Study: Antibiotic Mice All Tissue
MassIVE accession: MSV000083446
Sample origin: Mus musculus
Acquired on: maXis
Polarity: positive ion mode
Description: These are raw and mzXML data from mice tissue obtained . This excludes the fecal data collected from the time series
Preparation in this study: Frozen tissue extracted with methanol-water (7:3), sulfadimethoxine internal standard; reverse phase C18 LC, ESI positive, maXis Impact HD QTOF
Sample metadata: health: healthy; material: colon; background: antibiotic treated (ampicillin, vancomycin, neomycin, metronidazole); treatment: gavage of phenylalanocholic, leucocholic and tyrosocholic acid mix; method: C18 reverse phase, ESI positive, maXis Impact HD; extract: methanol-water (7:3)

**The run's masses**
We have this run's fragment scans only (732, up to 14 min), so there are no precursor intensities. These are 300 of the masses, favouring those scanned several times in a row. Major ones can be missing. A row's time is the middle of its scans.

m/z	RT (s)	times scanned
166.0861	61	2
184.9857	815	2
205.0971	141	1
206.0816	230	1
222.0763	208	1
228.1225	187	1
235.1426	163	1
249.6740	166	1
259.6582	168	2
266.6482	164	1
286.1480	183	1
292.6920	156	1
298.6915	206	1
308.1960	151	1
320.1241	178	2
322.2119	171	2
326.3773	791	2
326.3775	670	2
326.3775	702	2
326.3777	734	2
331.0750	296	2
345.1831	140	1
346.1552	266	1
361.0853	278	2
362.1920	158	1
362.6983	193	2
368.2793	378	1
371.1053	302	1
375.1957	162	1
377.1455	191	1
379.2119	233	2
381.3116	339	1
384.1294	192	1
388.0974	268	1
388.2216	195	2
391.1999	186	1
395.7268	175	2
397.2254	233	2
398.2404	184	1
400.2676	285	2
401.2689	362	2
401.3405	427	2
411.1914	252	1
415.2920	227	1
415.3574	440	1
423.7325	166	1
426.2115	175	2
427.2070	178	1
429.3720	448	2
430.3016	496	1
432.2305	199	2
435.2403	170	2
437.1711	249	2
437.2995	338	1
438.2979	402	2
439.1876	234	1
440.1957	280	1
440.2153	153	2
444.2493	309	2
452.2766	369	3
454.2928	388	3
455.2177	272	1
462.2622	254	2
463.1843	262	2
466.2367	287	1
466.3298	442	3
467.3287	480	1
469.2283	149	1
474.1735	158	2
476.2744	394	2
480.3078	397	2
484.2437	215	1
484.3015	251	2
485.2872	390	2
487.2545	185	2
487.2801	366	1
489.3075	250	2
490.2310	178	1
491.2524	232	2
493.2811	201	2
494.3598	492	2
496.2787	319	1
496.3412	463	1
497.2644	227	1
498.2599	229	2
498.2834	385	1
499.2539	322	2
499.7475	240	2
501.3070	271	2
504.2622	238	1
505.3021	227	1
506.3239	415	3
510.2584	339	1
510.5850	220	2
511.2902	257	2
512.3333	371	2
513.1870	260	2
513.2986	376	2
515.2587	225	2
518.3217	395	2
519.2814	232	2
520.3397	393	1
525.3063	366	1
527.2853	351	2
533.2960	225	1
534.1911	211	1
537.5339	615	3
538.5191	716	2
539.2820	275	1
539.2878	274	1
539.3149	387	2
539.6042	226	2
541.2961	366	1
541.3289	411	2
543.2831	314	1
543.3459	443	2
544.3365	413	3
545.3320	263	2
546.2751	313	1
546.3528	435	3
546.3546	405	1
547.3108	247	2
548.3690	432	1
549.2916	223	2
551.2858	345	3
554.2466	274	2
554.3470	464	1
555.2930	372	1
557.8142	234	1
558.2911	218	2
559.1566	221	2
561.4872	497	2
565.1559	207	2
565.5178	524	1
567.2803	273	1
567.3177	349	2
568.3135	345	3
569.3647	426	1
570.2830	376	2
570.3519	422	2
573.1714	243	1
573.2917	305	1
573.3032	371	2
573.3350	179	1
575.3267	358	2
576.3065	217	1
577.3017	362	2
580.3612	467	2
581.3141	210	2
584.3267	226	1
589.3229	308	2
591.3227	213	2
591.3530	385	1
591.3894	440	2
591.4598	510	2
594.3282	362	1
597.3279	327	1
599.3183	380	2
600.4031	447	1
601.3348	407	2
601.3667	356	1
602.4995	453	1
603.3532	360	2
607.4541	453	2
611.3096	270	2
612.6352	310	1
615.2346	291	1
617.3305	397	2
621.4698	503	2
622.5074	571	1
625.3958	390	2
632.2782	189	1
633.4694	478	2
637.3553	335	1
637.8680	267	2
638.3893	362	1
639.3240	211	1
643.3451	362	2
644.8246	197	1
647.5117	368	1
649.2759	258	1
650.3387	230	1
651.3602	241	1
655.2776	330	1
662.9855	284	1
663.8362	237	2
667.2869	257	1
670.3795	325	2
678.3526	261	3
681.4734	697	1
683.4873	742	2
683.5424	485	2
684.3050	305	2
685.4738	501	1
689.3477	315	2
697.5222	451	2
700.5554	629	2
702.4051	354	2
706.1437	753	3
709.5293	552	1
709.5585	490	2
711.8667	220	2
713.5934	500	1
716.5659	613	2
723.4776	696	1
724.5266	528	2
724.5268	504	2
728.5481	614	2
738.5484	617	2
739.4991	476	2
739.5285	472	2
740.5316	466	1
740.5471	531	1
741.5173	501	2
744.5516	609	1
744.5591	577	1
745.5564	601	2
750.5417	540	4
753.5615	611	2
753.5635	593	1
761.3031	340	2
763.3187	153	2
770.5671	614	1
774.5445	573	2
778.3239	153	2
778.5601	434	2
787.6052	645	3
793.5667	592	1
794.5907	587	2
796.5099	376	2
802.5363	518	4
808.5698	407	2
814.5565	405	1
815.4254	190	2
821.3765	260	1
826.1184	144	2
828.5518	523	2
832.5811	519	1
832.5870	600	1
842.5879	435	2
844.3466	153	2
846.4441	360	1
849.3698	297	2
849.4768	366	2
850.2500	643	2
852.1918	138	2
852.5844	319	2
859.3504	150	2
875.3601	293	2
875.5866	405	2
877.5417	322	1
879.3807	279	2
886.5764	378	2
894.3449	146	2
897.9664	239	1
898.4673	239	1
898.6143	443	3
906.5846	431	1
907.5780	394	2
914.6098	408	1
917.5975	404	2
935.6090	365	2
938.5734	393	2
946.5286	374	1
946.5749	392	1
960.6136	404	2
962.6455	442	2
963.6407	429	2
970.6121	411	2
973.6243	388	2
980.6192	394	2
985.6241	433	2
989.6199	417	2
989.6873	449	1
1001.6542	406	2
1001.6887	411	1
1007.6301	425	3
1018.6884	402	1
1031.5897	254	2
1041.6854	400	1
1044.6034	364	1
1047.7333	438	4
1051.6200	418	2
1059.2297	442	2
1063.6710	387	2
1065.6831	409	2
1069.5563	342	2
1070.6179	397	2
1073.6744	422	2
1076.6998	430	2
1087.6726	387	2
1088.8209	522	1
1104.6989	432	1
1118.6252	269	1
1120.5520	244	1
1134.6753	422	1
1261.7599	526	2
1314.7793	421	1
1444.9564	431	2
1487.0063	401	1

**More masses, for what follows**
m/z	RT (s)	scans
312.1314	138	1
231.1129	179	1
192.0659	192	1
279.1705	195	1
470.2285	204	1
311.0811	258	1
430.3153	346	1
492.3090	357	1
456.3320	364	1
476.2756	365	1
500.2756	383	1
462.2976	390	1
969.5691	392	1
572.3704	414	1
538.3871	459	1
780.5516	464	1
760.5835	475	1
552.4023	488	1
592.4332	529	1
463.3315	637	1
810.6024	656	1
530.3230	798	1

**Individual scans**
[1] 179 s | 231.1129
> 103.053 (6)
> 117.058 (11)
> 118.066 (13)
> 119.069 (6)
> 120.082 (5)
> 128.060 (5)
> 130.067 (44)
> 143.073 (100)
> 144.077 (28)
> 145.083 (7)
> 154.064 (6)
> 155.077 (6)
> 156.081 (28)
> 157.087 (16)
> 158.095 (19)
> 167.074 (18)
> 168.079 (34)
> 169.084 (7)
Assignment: [M+H]+ of C13H14N2O2; a weak lead is Tetrahydroharman-3-carboxylic acid, CC1NC(C(=O)O)Cc2c1[nH]c1ccccc21 or something close to it. Likely class: Harmala alkaloids. A better scan would help confirm this.
Peaks: m/z 118.066 C8H8N+ (C5H7NO2 lost); m/z 143.073 C10H9N+•; m/z 154.064 C11H8N+ (C2H7NO2 lost); m/z 156.081 C11H10N+ (C2H5NO2 lost); m/z 167.074 C12H9N+•
Possible structures for C13H14N2O2 [M+H]+ (probability): Tetrahydroharman-3-carboxylic acid, CC1NC(C(=O)O)Cc2c1[nH]c1ccccc21 0.44; CC1c2c([nH]c3ccccc23)CNC1C(=O)O 0.05; CC1NCC(C(=O)O)c2c1[nH]c1ccccc21 0.04; none of these 0.47

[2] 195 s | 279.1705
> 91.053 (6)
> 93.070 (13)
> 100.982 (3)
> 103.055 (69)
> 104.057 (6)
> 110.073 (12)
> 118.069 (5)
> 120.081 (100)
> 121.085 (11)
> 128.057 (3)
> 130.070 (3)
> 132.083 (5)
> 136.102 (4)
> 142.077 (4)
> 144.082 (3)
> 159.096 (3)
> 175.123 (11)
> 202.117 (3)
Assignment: [M+H]+ of C15H22N2O3; a weak lead is 2-[[(2S)-2-amino-3-phenylpropanoyl]amino]hexanoic acid, CCCCC(NC(=O)C(N)Cc1ccccc1)C(=O)O or something close to it. Likely class: Carboxylic acids and derivatives.
Peaks: m/z 91.053 C7H7+ (C8H16N2O3 lost); m/z 93.070 C7H9+ (C8H14N2O3 lost); m/z 103.055 C8H7+ (C7H16N2O3 lost); m/z 120.081 C8H10N+ (C7H13NO3 lost); m/z 175.123 C11H15N2+ (C4H8O3 lost)

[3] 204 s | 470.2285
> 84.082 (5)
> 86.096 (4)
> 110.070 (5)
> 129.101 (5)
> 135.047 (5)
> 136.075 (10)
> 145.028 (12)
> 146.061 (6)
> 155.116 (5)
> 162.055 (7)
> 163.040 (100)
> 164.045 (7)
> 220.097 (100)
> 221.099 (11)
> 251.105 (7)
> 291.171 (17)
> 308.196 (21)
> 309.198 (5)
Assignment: C25H31N3O6, [M+H]+: Di-caffeoyl-spermidine or an isomer (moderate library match). O=C(C=Cc1ccc(O)c(O)c1)NCCCCNCCCNC(=O)C=Cc1ccc(O)c(O)c1.
Peaks: m/z 163.040 C9H7O3+; m/z 220.097 C12H14NO3+; m/z 291.171 C16H23N2O3+ (C9H9NO3 lost); m/z 308.196 C16H26N3O3+ (C9H6O3 lost)

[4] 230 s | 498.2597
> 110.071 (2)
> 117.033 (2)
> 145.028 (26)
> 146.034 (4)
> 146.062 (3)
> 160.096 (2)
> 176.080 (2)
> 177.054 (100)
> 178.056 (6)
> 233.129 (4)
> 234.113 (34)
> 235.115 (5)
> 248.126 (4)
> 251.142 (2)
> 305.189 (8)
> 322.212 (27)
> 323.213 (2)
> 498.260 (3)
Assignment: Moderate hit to Di-feruloyl-spermidine, COc1cc(C=CC(=O)NCCCCNCCCNC(=O)C=Cc2ccc(O)c(OC)c2)ccc1O; C27H35N3O6 as [M+H]+. The formula is firmer than the structure. Belongs to Benzenoids / Phenols.
Peaks: m/z 145.028 C9H5O2+; m/z 177.054 C10H9O3+; m/z 234.113 C13H16NO3+; m/z 322.212 C17H28N3O3+ (C10H8O3 lost); m/z 498.260 C27H36N3O6+ (precursor)

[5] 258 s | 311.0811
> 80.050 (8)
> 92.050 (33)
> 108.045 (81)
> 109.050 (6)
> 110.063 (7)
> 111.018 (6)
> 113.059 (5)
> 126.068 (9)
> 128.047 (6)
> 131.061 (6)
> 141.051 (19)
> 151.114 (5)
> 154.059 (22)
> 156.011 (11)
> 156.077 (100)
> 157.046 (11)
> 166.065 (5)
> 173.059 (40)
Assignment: [M+H]+ of C12H14N4O4S. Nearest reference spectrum Sulfadimethoxine, COc1cc(NS(=O)(=O)c2ccc(N)cc2)nc(OC)n1; the fit is partial, so an isomer is as likely. Class: Benzenoids / Benzene and substituted derivatives.
Peaks: m/z 92.050 C6H6N+; m/z 108.045 C6H6NO+; m/z 156.011 C6H6NO2S+ (C6H9N3O2 lost); m/z 156.077 C6H10N3O2+ (C6H5NO2S lost); m/z 173.059 C9H7N3O+•

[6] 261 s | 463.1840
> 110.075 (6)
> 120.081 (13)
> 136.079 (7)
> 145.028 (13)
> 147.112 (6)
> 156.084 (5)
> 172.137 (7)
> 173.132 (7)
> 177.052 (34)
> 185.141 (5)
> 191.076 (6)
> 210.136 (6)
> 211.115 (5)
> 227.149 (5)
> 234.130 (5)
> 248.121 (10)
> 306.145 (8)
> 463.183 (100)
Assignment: [M+Na]+ of C24H28N2O6, probably Diferuloyl putrescine, COc1cc(C=CC(=O)NCCCCNC(=O)C=Cc2ccc(O)c(OC)c2)ccc1O. Likely class: Cinnamic acids and derivatives. Another ion of the same compound would help confirm this.
Peaks: m/z 120.081 C8H10N+; m/z 145.028 C9H5O2+; m/z 173.132 C13H17+; m/z 177.052 C8H10NaO3+; m/z 210.136 C11H18N2O2+•; m/z 306.145 C15H23NaO5+•; m/z 463.183 C24H28N2NaO6+ (precursor)

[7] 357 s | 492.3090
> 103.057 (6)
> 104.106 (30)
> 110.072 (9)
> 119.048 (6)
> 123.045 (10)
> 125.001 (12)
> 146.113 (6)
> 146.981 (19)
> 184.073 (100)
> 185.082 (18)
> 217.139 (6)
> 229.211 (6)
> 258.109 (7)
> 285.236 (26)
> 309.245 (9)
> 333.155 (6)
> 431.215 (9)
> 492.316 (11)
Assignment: Likely the lipid LPC 16:2 (C24H46NO7P, [M+H]+).
Peaks: m/z 104.106 C5H14NO+; m/z 184.073 C5H15NO4P+; m/z 185.082 C9H13O4+; m/z 258.109 C8H21NO6P+

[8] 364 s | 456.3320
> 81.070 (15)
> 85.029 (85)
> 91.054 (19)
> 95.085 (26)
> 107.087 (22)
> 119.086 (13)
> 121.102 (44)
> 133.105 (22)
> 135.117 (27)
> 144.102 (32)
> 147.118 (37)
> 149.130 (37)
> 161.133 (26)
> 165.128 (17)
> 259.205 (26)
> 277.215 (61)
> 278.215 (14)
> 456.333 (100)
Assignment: CAR 18:2;O2, C25H45NO6, [M+H]+; acylcarnitine by its class-specific fragments.
Peaks: m/z 81.070 C6H9+; m/z 85.029 C4H5O2+; m/z 91.054 C7H7+; m/z 95.085 C7H11+; m/z 119.086 C9H11+; m/z 121.102 C9H13+; m/z 135.117 C10H15+; m/z 144.102 C7H14NO2+; m/z 161.133 C12H17+; m/z 165.128 C11H17O+; m/z 277.215 C18H29O2+ (C7H17NO4 lost); m/z 456.333 C25H46NO6+ (precursor)

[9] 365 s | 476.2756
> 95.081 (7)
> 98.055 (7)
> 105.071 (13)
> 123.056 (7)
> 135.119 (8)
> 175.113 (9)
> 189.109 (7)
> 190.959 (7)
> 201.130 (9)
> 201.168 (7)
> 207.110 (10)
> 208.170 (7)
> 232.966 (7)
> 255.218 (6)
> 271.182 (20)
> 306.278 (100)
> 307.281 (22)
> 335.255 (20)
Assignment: Likely the lipid LPE 18:3 (C23H42NO7P, [M+H]+). A better scan would help confirm this.
Peaks: m/z 208.170 C13H22NO+; m/z 306.278 C20H36NO+ (C3H7O6P lost)

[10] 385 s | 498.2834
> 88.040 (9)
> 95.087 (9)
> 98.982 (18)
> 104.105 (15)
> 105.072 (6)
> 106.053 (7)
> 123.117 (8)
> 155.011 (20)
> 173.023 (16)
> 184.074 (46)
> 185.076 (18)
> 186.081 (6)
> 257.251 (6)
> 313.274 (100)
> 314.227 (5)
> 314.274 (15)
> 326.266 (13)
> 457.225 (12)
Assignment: A weak lead: LPS 16:0, C22H44NO9P, [M+H]+.
Peaks: m/z 123.117 C9H15+; m/z 155.011 C3H8O5P+; m/z 184.074 C5H15NO4P+; m/z 313.274 C19H37O3+ (C3H8NO6P lost)

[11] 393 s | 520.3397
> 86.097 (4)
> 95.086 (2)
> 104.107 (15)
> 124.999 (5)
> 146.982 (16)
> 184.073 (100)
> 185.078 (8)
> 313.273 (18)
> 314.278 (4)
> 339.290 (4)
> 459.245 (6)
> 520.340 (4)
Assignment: A weak lead: LPC 18:2, C26H50NO7P, [M+H]+.
Peaks: m/z 86.097 C5H12N+; m/z 104.107 C5H14NO+; m/z 124.999 C2H6O4P+; m/z 184.073 C5H15NO4P+; m/z 313.273 C19H37O3+; m/z 339.290 C21H39O3+ (C5H12NO4P lost); m/z 520.340 C26H51NO7P+ (precursor)

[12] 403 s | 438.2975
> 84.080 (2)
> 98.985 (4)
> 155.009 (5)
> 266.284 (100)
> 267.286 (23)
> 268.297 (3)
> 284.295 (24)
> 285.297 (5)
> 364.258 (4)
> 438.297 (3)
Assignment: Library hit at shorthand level: LPE O-16:1 | C21H44NO6P | [M+H]+. Belongs to ether lysophosphatidylethanolamine.
Peaks: m/z 84.080 C5H10N+; m/z 98.985 H4O4P+; m/z 266.284 C18H36N+ (C3H9O6P lost); m/z 284.295 C18H38NO+ (C3H7O5P lost); m/z 438.297 C21H45NO6P+ (precursor)

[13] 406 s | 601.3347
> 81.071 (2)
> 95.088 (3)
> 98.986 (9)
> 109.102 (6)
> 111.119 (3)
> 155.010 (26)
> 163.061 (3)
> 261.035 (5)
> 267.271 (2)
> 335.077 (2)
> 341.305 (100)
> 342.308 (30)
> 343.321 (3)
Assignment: Likely the lipid LPI 18:0 (C27H53O12P, [M+H]+).
Peaks: m/z 109.102 C8H13+; m/z 155.010 C3H8O5P+; m/z 341.305 C21H41O3+

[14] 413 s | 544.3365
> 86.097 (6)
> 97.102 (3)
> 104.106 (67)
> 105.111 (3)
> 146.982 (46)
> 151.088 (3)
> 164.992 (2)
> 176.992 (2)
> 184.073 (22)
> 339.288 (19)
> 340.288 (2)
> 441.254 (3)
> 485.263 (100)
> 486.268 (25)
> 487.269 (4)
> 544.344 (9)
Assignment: [M+Na]+ of C26H52NO7P. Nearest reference: LPC 18:1; the fit is partial. Class: lysophosphatidylcholine.
Peaks: m/z 97.102 C7H13+; m/z 104.106 C5H14NO+; m/z 146.982 C2H5NaO4P+; m/z 485.263 C23H43NaO7P+ (C3H9N lost)

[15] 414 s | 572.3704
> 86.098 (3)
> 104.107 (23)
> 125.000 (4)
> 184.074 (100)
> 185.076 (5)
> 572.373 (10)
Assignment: lysophosphatidylcholine; LPC 22:4; C30H54NO7P; [M+H]+.
Peaks: m/z 104.107 C5H14NO+; m/z 184.074 C5H15NO4P+; m/z 572.373 C30H55NO7P+ (precursor)

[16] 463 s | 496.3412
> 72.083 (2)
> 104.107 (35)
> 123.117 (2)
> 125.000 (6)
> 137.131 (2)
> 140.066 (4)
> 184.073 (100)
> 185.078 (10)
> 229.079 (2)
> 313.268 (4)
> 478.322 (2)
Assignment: [M+H]+ of LPC 16:0, C24H50NO7P (rule-based lipid annotation).
Peaks: m/z 104.107 C5H14NO+; m/z 125.000 C2H6O4P+; m/z 184.073 C5H15NO4P+

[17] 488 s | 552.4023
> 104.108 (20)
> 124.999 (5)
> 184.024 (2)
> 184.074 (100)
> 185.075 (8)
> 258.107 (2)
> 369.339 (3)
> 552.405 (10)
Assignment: Level 3: LPC 20:0 | C28H58NO7P | [M+H]+.
Peaks: m/z 124.999 C2H6O4P+; m/z 184.074 C5H15NO4P+; m/z 552.405 C28H59NO7P+ (precursor)

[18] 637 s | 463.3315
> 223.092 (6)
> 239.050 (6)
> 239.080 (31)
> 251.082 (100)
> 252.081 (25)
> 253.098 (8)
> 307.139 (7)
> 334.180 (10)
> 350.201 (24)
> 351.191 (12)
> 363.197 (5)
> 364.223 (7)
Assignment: [M+H]+ of C30H42N2O2; a weak lead is 1,4-bis(octylamino)anthracene-9,10-dione, CCCCCCCCNc1ccc(NCCCCCCCC)c2c1C(=O)c1ccccc1C2=O or something close to it. Likely class: Anthracenes.
Peaks: m/z 251.082 C15H11N2O2+; m/z 253.098 C15H13N2O2+; m/z 334.180 C22H24NO2+ (C8H19N lost)

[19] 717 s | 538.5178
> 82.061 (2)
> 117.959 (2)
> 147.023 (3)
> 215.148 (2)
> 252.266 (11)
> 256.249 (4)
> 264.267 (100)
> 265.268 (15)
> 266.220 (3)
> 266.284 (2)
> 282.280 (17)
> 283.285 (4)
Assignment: Lipid: Cer 18:1;O2/16:0 (C34H67NO3, [M+H]+).
Peaks: m/z 282.280 C18H36NO+

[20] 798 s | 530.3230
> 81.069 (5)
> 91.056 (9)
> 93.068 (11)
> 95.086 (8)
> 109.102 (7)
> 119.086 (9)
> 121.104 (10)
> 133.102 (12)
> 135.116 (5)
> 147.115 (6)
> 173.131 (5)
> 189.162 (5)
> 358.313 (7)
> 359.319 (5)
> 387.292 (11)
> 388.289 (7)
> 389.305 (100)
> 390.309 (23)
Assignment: lysophosphatidylethanolamine; LPE 22:4; C27H48NO7P; [M+H]+.
Peaks: m/z 81.069 C6H9+; m/z 95.086 C7H11+; m/z 109.102 C8H13+; m/z 119.086 C9H11+; m/z 133.102 C10H13+; m/z 389.305 C25H41O3+ (C2H8NO4P lost)

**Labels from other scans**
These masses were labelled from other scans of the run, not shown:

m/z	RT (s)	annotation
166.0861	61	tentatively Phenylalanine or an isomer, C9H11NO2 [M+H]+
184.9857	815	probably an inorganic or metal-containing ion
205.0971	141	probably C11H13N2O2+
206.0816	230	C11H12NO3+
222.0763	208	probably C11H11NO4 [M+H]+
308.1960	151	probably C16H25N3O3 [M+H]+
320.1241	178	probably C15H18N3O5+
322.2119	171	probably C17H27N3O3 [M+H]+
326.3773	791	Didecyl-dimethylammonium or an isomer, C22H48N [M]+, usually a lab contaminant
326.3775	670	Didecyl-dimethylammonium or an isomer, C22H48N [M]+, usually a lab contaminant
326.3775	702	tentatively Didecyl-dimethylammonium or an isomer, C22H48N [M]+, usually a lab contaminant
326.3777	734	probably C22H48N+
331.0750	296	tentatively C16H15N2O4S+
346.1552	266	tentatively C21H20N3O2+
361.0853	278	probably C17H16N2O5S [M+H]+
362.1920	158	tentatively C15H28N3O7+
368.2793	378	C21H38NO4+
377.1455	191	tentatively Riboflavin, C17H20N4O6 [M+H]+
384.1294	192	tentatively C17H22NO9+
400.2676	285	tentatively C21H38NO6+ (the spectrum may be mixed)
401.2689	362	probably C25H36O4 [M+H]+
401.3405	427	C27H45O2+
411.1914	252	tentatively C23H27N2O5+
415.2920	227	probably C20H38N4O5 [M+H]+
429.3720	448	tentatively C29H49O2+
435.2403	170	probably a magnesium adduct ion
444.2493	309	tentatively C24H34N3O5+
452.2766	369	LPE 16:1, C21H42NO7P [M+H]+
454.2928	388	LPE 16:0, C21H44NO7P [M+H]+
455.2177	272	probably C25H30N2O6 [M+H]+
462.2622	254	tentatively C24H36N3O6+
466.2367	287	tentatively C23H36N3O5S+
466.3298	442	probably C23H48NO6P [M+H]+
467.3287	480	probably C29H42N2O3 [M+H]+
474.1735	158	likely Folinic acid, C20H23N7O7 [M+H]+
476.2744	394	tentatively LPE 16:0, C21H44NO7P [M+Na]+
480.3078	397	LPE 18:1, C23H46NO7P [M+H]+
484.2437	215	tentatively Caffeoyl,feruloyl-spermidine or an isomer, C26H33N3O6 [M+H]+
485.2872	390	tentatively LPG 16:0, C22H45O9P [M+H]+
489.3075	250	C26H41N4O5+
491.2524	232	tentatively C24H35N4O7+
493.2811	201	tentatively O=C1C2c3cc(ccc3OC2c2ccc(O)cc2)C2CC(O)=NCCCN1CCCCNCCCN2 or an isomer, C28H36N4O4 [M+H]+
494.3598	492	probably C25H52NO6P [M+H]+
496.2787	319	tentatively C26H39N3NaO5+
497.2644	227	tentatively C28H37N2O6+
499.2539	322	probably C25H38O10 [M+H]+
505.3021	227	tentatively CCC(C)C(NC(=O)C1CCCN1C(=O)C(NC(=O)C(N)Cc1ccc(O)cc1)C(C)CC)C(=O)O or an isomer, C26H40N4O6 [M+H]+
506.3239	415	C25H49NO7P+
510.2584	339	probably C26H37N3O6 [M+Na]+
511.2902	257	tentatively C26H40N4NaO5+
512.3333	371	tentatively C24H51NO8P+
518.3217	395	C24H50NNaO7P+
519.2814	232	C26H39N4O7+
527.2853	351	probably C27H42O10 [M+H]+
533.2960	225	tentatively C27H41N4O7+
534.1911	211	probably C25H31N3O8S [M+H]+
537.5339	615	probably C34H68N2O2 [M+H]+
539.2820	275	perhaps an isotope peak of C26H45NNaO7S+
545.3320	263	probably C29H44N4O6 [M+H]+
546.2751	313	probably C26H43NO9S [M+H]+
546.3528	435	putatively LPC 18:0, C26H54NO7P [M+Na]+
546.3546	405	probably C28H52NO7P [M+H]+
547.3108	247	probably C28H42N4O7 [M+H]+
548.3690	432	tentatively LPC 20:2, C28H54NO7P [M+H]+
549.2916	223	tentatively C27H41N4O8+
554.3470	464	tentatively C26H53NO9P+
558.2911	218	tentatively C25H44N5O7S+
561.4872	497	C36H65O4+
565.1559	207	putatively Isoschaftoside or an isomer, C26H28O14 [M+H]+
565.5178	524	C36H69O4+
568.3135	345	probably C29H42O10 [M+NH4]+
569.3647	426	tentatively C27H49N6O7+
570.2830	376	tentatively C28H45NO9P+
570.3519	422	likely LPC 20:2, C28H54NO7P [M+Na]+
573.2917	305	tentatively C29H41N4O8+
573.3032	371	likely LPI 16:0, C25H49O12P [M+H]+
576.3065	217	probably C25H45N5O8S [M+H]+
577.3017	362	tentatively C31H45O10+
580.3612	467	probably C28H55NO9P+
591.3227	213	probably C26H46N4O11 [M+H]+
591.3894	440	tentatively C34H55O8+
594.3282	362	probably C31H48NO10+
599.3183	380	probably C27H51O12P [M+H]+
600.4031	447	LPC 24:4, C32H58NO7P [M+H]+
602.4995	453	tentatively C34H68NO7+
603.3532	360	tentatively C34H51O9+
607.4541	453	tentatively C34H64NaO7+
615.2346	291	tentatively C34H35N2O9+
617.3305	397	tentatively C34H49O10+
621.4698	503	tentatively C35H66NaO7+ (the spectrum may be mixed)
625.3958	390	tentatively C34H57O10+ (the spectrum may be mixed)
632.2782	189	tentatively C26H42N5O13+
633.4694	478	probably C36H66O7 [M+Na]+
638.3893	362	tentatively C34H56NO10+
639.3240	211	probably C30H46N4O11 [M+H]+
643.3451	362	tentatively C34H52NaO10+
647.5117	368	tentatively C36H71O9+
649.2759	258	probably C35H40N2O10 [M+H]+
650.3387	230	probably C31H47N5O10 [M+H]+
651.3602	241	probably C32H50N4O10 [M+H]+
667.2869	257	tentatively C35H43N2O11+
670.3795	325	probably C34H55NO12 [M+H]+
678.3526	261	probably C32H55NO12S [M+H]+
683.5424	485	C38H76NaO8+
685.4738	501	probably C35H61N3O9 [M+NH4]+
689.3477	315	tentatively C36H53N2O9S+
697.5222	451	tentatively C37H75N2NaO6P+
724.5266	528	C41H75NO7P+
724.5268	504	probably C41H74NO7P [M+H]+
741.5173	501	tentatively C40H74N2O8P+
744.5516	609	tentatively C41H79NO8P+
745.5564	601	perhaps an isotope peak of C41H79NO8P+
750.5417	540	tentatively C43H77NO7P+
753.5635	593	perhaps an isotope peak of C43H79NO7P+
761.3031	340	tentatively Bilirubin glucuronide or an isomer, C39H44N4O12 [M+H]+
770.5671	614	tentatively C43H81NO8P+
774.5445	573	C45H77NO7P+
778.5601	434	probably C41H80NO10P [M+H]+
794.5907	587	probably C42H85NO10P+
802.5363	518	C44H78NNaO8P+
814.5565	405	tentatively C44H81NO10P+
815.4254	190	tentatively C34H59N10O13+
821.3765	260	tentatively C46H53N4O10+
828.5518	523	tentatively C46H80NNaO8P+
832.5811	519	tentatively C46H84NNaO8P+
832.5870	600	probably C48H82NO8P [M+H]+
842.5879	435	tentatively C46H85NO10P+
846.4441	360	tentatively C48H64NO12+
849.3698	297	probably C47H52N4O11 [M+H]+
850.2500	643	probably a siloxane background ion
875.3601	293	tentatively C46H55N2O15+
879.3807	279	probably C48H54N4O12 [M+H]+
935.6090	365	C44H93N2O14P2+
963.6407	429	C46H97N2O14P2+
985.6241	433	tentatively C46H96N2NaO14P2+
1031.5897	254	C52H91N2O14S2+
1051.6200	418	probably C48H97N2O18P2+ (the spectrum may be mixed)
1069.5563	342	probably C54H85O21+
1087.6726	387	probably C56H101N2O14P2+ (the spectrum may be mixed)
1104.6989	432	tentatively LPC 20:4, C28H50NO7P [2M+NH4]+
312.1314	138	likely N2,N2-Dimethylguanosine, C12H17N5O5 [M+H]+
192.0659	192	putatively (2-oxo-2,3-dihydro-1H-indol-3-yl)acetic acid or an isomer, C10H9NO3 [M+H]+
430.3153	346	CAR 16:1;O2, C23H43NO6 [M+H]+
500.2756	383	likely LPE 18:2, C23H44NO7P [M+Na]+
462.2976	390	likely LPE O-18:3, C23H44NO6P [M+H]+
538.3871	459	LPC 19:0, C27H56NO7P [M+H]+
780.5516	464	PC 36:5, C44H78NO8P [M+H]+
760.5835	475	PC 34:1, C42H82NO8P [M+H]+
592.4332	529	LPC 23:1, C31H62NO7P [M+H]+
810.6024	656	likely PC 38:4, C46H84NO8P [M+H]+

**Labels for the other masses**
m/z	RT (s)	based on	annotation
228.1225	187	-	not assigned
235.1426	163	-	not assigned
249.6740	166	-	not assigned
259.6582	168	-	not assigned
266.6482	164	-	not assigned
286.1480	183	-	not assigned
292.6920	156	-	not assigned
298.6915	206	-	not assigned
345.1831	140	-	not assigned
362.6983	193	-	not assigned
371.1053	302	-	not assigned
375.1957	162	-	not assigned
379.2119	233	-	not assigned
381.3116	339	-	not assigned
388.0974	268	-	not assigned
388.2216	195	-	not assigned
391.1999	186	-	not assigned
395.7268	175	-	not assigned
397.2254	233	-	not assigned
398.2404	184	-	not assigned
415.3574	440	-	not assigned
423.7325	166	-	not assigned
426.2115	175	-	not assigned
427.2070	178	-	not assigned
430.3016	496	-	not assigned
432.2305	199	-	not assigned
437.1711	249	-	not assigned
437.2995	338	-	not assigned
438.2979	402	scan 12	putatively LPE O-16:1, C21H44NO6P [M+H]+
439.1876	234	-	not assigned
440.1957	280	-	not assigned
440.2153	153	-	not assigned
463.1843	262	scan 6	likely Diferuloyl putrescine, C24H28N2O6 [M+Na]+
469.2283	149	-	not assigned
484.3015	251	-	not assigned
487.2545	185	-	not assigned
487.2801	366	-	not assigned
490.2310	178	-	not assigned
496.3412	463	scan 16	LPC 16:0, C24H50NO7P [M+H]+
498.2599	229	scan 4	tentatively Di-feruloyl-spermidine or an isomer, C27H35N3O6 [M+H]+
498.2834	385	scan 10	tentatively LPS 16:0, C22H44NO9P [M+H]+
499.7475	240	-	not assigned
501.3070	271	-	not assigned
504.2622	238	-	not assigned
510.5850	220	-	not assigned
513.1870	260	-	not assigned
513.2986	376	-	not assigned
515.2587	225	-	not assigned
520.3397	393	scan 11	tentatively LPC 18:2, C26H50NO7P [M+H]+
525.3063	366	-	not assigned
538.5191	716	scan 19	Cer 18:1;O2/16:0, C34H67NO3 [M+H]+
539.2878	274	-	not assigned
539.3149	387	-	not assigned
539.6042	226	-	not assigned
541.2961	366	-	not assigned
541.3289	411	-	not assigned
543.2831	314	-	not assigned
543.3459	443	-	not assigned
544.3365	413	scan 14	tentatively LPC 18:1 or an isomer, C26H52NO7P [M+Na]+
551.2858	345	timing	probably [M+H]+ of the molecule that gives 568.3135 (C29H42O10)
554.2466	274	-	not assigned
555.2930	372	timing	probably [M+H-H2O]+ of the molecule that gives 573.3032 (likely LPI 16:0)
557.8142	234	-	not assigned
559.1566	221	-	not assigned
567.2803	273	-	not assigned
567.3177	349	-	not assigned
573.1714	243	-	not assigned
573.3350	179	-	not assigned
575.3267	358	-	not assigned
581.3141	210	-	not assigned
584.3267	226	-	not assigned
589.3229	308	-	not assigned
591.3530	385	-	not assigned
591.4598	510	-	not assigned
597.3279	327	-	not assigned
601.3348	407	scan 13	likely LPI 18:0, C27H53O12P [M+H]+
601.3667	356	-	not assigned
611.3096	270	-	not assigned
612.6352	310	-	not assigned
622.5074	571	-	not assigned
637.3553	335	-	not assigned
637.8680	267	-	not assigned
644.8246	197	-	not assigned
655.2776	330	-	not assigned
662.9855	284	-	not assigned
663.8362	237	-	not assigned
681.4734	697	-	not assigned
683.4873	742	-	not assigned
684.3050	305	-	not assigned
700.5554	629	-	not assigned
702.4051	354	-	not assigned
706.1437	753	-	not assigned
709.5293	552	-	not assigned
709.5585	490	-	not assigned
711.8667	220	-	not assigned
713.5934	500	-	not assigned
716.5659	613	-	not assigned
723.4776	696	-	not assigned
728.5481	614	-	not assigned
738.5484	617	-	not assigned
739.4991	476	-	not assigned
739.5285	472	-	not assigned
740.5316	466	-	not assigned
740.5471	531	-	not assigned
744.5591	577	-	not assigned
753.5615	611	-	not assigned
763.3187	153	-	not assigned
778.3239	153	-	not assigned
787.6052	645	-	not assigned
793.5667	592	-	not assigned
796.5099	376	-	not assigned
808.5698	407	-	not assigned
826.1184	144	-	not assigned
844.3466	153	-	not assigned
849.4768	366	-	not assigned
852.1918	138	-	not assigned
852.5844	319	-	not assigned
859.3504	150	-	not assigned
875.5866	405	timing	probably [2M+H]+ of the molecule that gives 438.2979 (putatively LPE O-16:1)
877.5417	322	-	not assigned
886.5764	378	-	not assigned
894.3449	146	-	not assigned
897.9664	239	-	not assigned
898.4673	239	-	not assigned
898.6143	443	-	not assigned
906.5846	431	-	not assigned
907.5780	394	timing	probably [2M+H]+ of the molecule that gives 476.2744 (tentatively LPE 16:0)
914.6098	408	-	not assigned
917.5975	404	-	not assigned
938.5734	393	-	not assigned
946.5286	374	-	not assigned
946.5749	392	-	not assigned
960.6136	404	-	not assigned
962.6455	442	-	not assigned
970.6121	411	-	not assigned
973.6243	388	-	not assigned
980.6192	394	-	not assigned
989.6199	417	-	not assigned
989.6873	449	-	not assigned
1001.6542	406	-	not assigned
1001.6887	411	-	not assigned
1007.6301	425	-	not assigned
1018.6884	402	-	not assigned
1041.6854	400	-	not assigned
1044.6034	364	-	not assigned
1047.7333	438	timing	probably [2M+H]+ of the molecule that gives 546.3528 (putatively LPC 18:0)
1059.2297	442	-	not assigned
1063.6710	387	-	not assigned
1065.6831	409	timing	probably [2M+Na]+ of the molecule that gives 544.3365 (tentatively LPC 18:1 or an isomer)
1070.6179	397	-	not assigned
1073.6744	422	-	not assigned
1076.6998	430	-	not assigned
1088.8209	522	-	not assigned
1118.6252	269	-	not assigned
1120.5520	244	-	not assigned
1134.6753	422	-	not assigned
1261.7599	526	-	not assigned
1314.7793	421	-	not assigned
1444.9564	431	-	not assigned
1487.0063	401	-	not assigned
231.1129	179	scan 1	tentatively Tetrahydroharman-3-carboxylic acid or an isomer, C13H14N2O2 [M+H]+
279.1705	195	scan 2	tentatively 2-[[(2S)-2-amino-3-phenylpropanoyl]amino]hexanoic acid or an isomer, C15H22N2O3 [M+H]+
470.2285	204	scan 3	tentatively Di-caffeoyl-spermidine or an isomer, C25H31N3O6 [M+H]+
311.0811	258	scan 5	tentatively Sulfadimethoxine or an isomer, C12H14N4O4S [M+H]+, often an added standard
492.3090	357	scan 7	likely LPC 16:2, C24H46NO7P [M+H]+
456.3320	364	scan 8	CAR 18:2;O2, C25H45NO6 [M+H]+
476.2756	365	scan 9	likely LPE 18:3, C23H42NO7P [M+H]+
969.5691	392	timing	probably [2M+H]+ of the molecule that gives 485.2872 (tentatively LPG 16:0)
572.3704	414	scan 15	LPC 22:4, C30H54NO7P [M+H]+
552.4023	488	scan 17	LPC 20:0, C28H58NO7P [M+H]+
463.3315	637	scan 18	tentatively 1,4-bis(octylamino)anthracene-9,10-dione or an isomer, C30H42N2O2 [M+H]+, usually a lab contaminant
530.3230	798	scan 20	LPE 22:4, C27H48NO7P [M+H]+

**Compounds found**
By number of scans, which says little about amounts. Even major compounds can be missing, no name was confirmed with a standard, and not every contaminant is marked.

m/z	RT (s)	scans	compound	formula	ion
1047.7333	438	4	putatively LPC 18:0	C26H54NO7P	probably [2M+H]+
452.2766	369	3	LPE 16:1	C21H42NO7P	[M+H]+
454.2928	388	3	LPE 16:0	C21H44NO7P	[M+H]+
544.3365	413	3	tentatively LPC 18:1 or an isomer	C26H52NO7P	[M+Na]+
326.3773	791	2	Didecyl-dimethylammonium or an isomer, usually a lab contaminant	C22H48N	[M]+
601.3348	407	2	likely LPI 18:0	C27H53O12P	[M+H]+
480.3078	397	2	LPE 18:1	C23H46NO7P	[M+H]+
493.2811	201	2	tentatively O=C1C2c3cc(ccc3OC2c2ccc(O)cc2)C2CC(O)=NCCCN1CCCCNCCCN2 or an isomer	C28H36N4O4	[M+H]+
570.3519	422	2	likely LPC 20:2	C28H54NO7P	[M+Na]+
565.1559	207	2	putatively Isoschaftoside or an isomer	C26H28O14	[M+H]+
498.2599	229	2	tentatively Di-feruloyl-spermidine or an isomer	C27H35N3O6	[M+H]+
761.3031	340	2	tentatively Bilirubin glucuronide or an isomer	C39H44N4O12	[M+H]+
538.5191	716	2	Cer 18:1;O2/16:0	C34H67NO3	[M+H]+
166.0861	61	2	tentatively Phenylalanine or an isomer	C9H11NO2	[M+H]+
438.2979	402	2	putatively LPE O-16:1	C21H44NO6P	[M+H]+
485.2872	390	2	tentatively LPG 16:0	C22H45O9P	[M+H]+
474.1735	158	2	likely Folinic acid	C20H23N7O7	[M+H]+
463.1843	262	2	likely Diferuloyl putrescine	C24H28N2O6	[M+Na]+
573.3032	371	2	likely LPI 16:0	C25H49O12P	[M+H]+
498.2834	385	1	tentatively LPS 16:0	C22H44NO9P	[M+H]+
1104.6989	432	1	tentatively LPC 20:4	C28H50NO7P	[2M+NH4]+
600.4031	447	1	LPC 24:4	C32H58NO7P	[M+H]+
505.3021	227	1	tentatively CCC(C)C(NC(=O)C1CCCN1C(=O)C(NC(=O)C(N)Cc1ccc(O)cc1)C(C)CC)C(=O)O or an isomer	C26H40N4O6	[M+H]+
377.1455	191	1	tentatively Riboflavin	C17H20N4O6	[M+H]+
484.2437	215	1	tentatively Caffeoyl,feruloyl-spermidine or an isomer	C26H33N3O6	[M+H]+
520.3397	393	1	tentatively LPC 18:2	C26H50NO7P	[M+H]+
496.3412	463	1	LPC 16:0	C24H50NO7P	[M+H]+
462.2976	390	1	likely LPE O-18:3	C23H44NO6P	[M+H]+
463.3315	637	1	tentatively 1,4-bis(octylamino)anthracene-9,10-dione or an isomer, usually a lab contaminant	C30H42N2O2	[M+H]+
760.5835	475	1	PC 34:1	C42H82NO8P	[M+H]+
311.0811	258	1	tentatively Sulfadimethoxine or an isomer, often an added standard	C12H14N4O4S	[M+H]+
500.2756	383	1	likely LPE 18:2	C23H44NO7P	[M+Na]+
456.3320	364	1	CAR 18:2;O2	C25H45NO6	[M+H]+
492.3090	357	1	likely LPC 16:2	C24H46NO7P	[M+H]+
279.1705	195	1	tentatively 2-[[(2S)-2-amino-3-phenylpropanoyl]amino]hexanoic acid or an isomer	C15H22N2O3	[M+H]+
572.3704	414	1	LPC 22:4	C30H54NO7P	[M+H]+
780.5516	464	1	PC 36:5	C44H78NO8P	[M+H]+
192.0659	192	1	putatively (2-oxo-2,3-dihydro-1H-indol-3-yl)acetic acid or an isomer	C10H9NO3	[M+H]+
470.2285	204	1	tentatively Di-caffeoyl-spermidine or an isomer	C25H31N3O6	[M+H]+
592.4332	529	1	LPC 23:1	C31H62NO7P	[M+H]+
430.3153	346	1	CAR 16:1;O2	C23H43NO6	[M+H]+
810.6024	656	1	likely PC 38:4	C46H84NO8P	[M+H]+
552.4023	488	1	LPC 20:0	C28H58NO7P	[M+H]+
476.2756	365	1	likely LPE 18:3	C23H42NO7P	[M+H]+
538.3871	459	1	LPC 19:0	C27H56NO7P	[M+H]+
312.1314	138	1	likely N2,N2-Dimethylguanosine	C12H17N5O5	[M+H]+
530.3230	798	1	LPE 22:4	C27H48NO7P	[M+H]+
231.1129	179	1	tentatively Tetrahydroharman-3-carboxylic acid or an isomer	C13H14N2O2	[M+H]+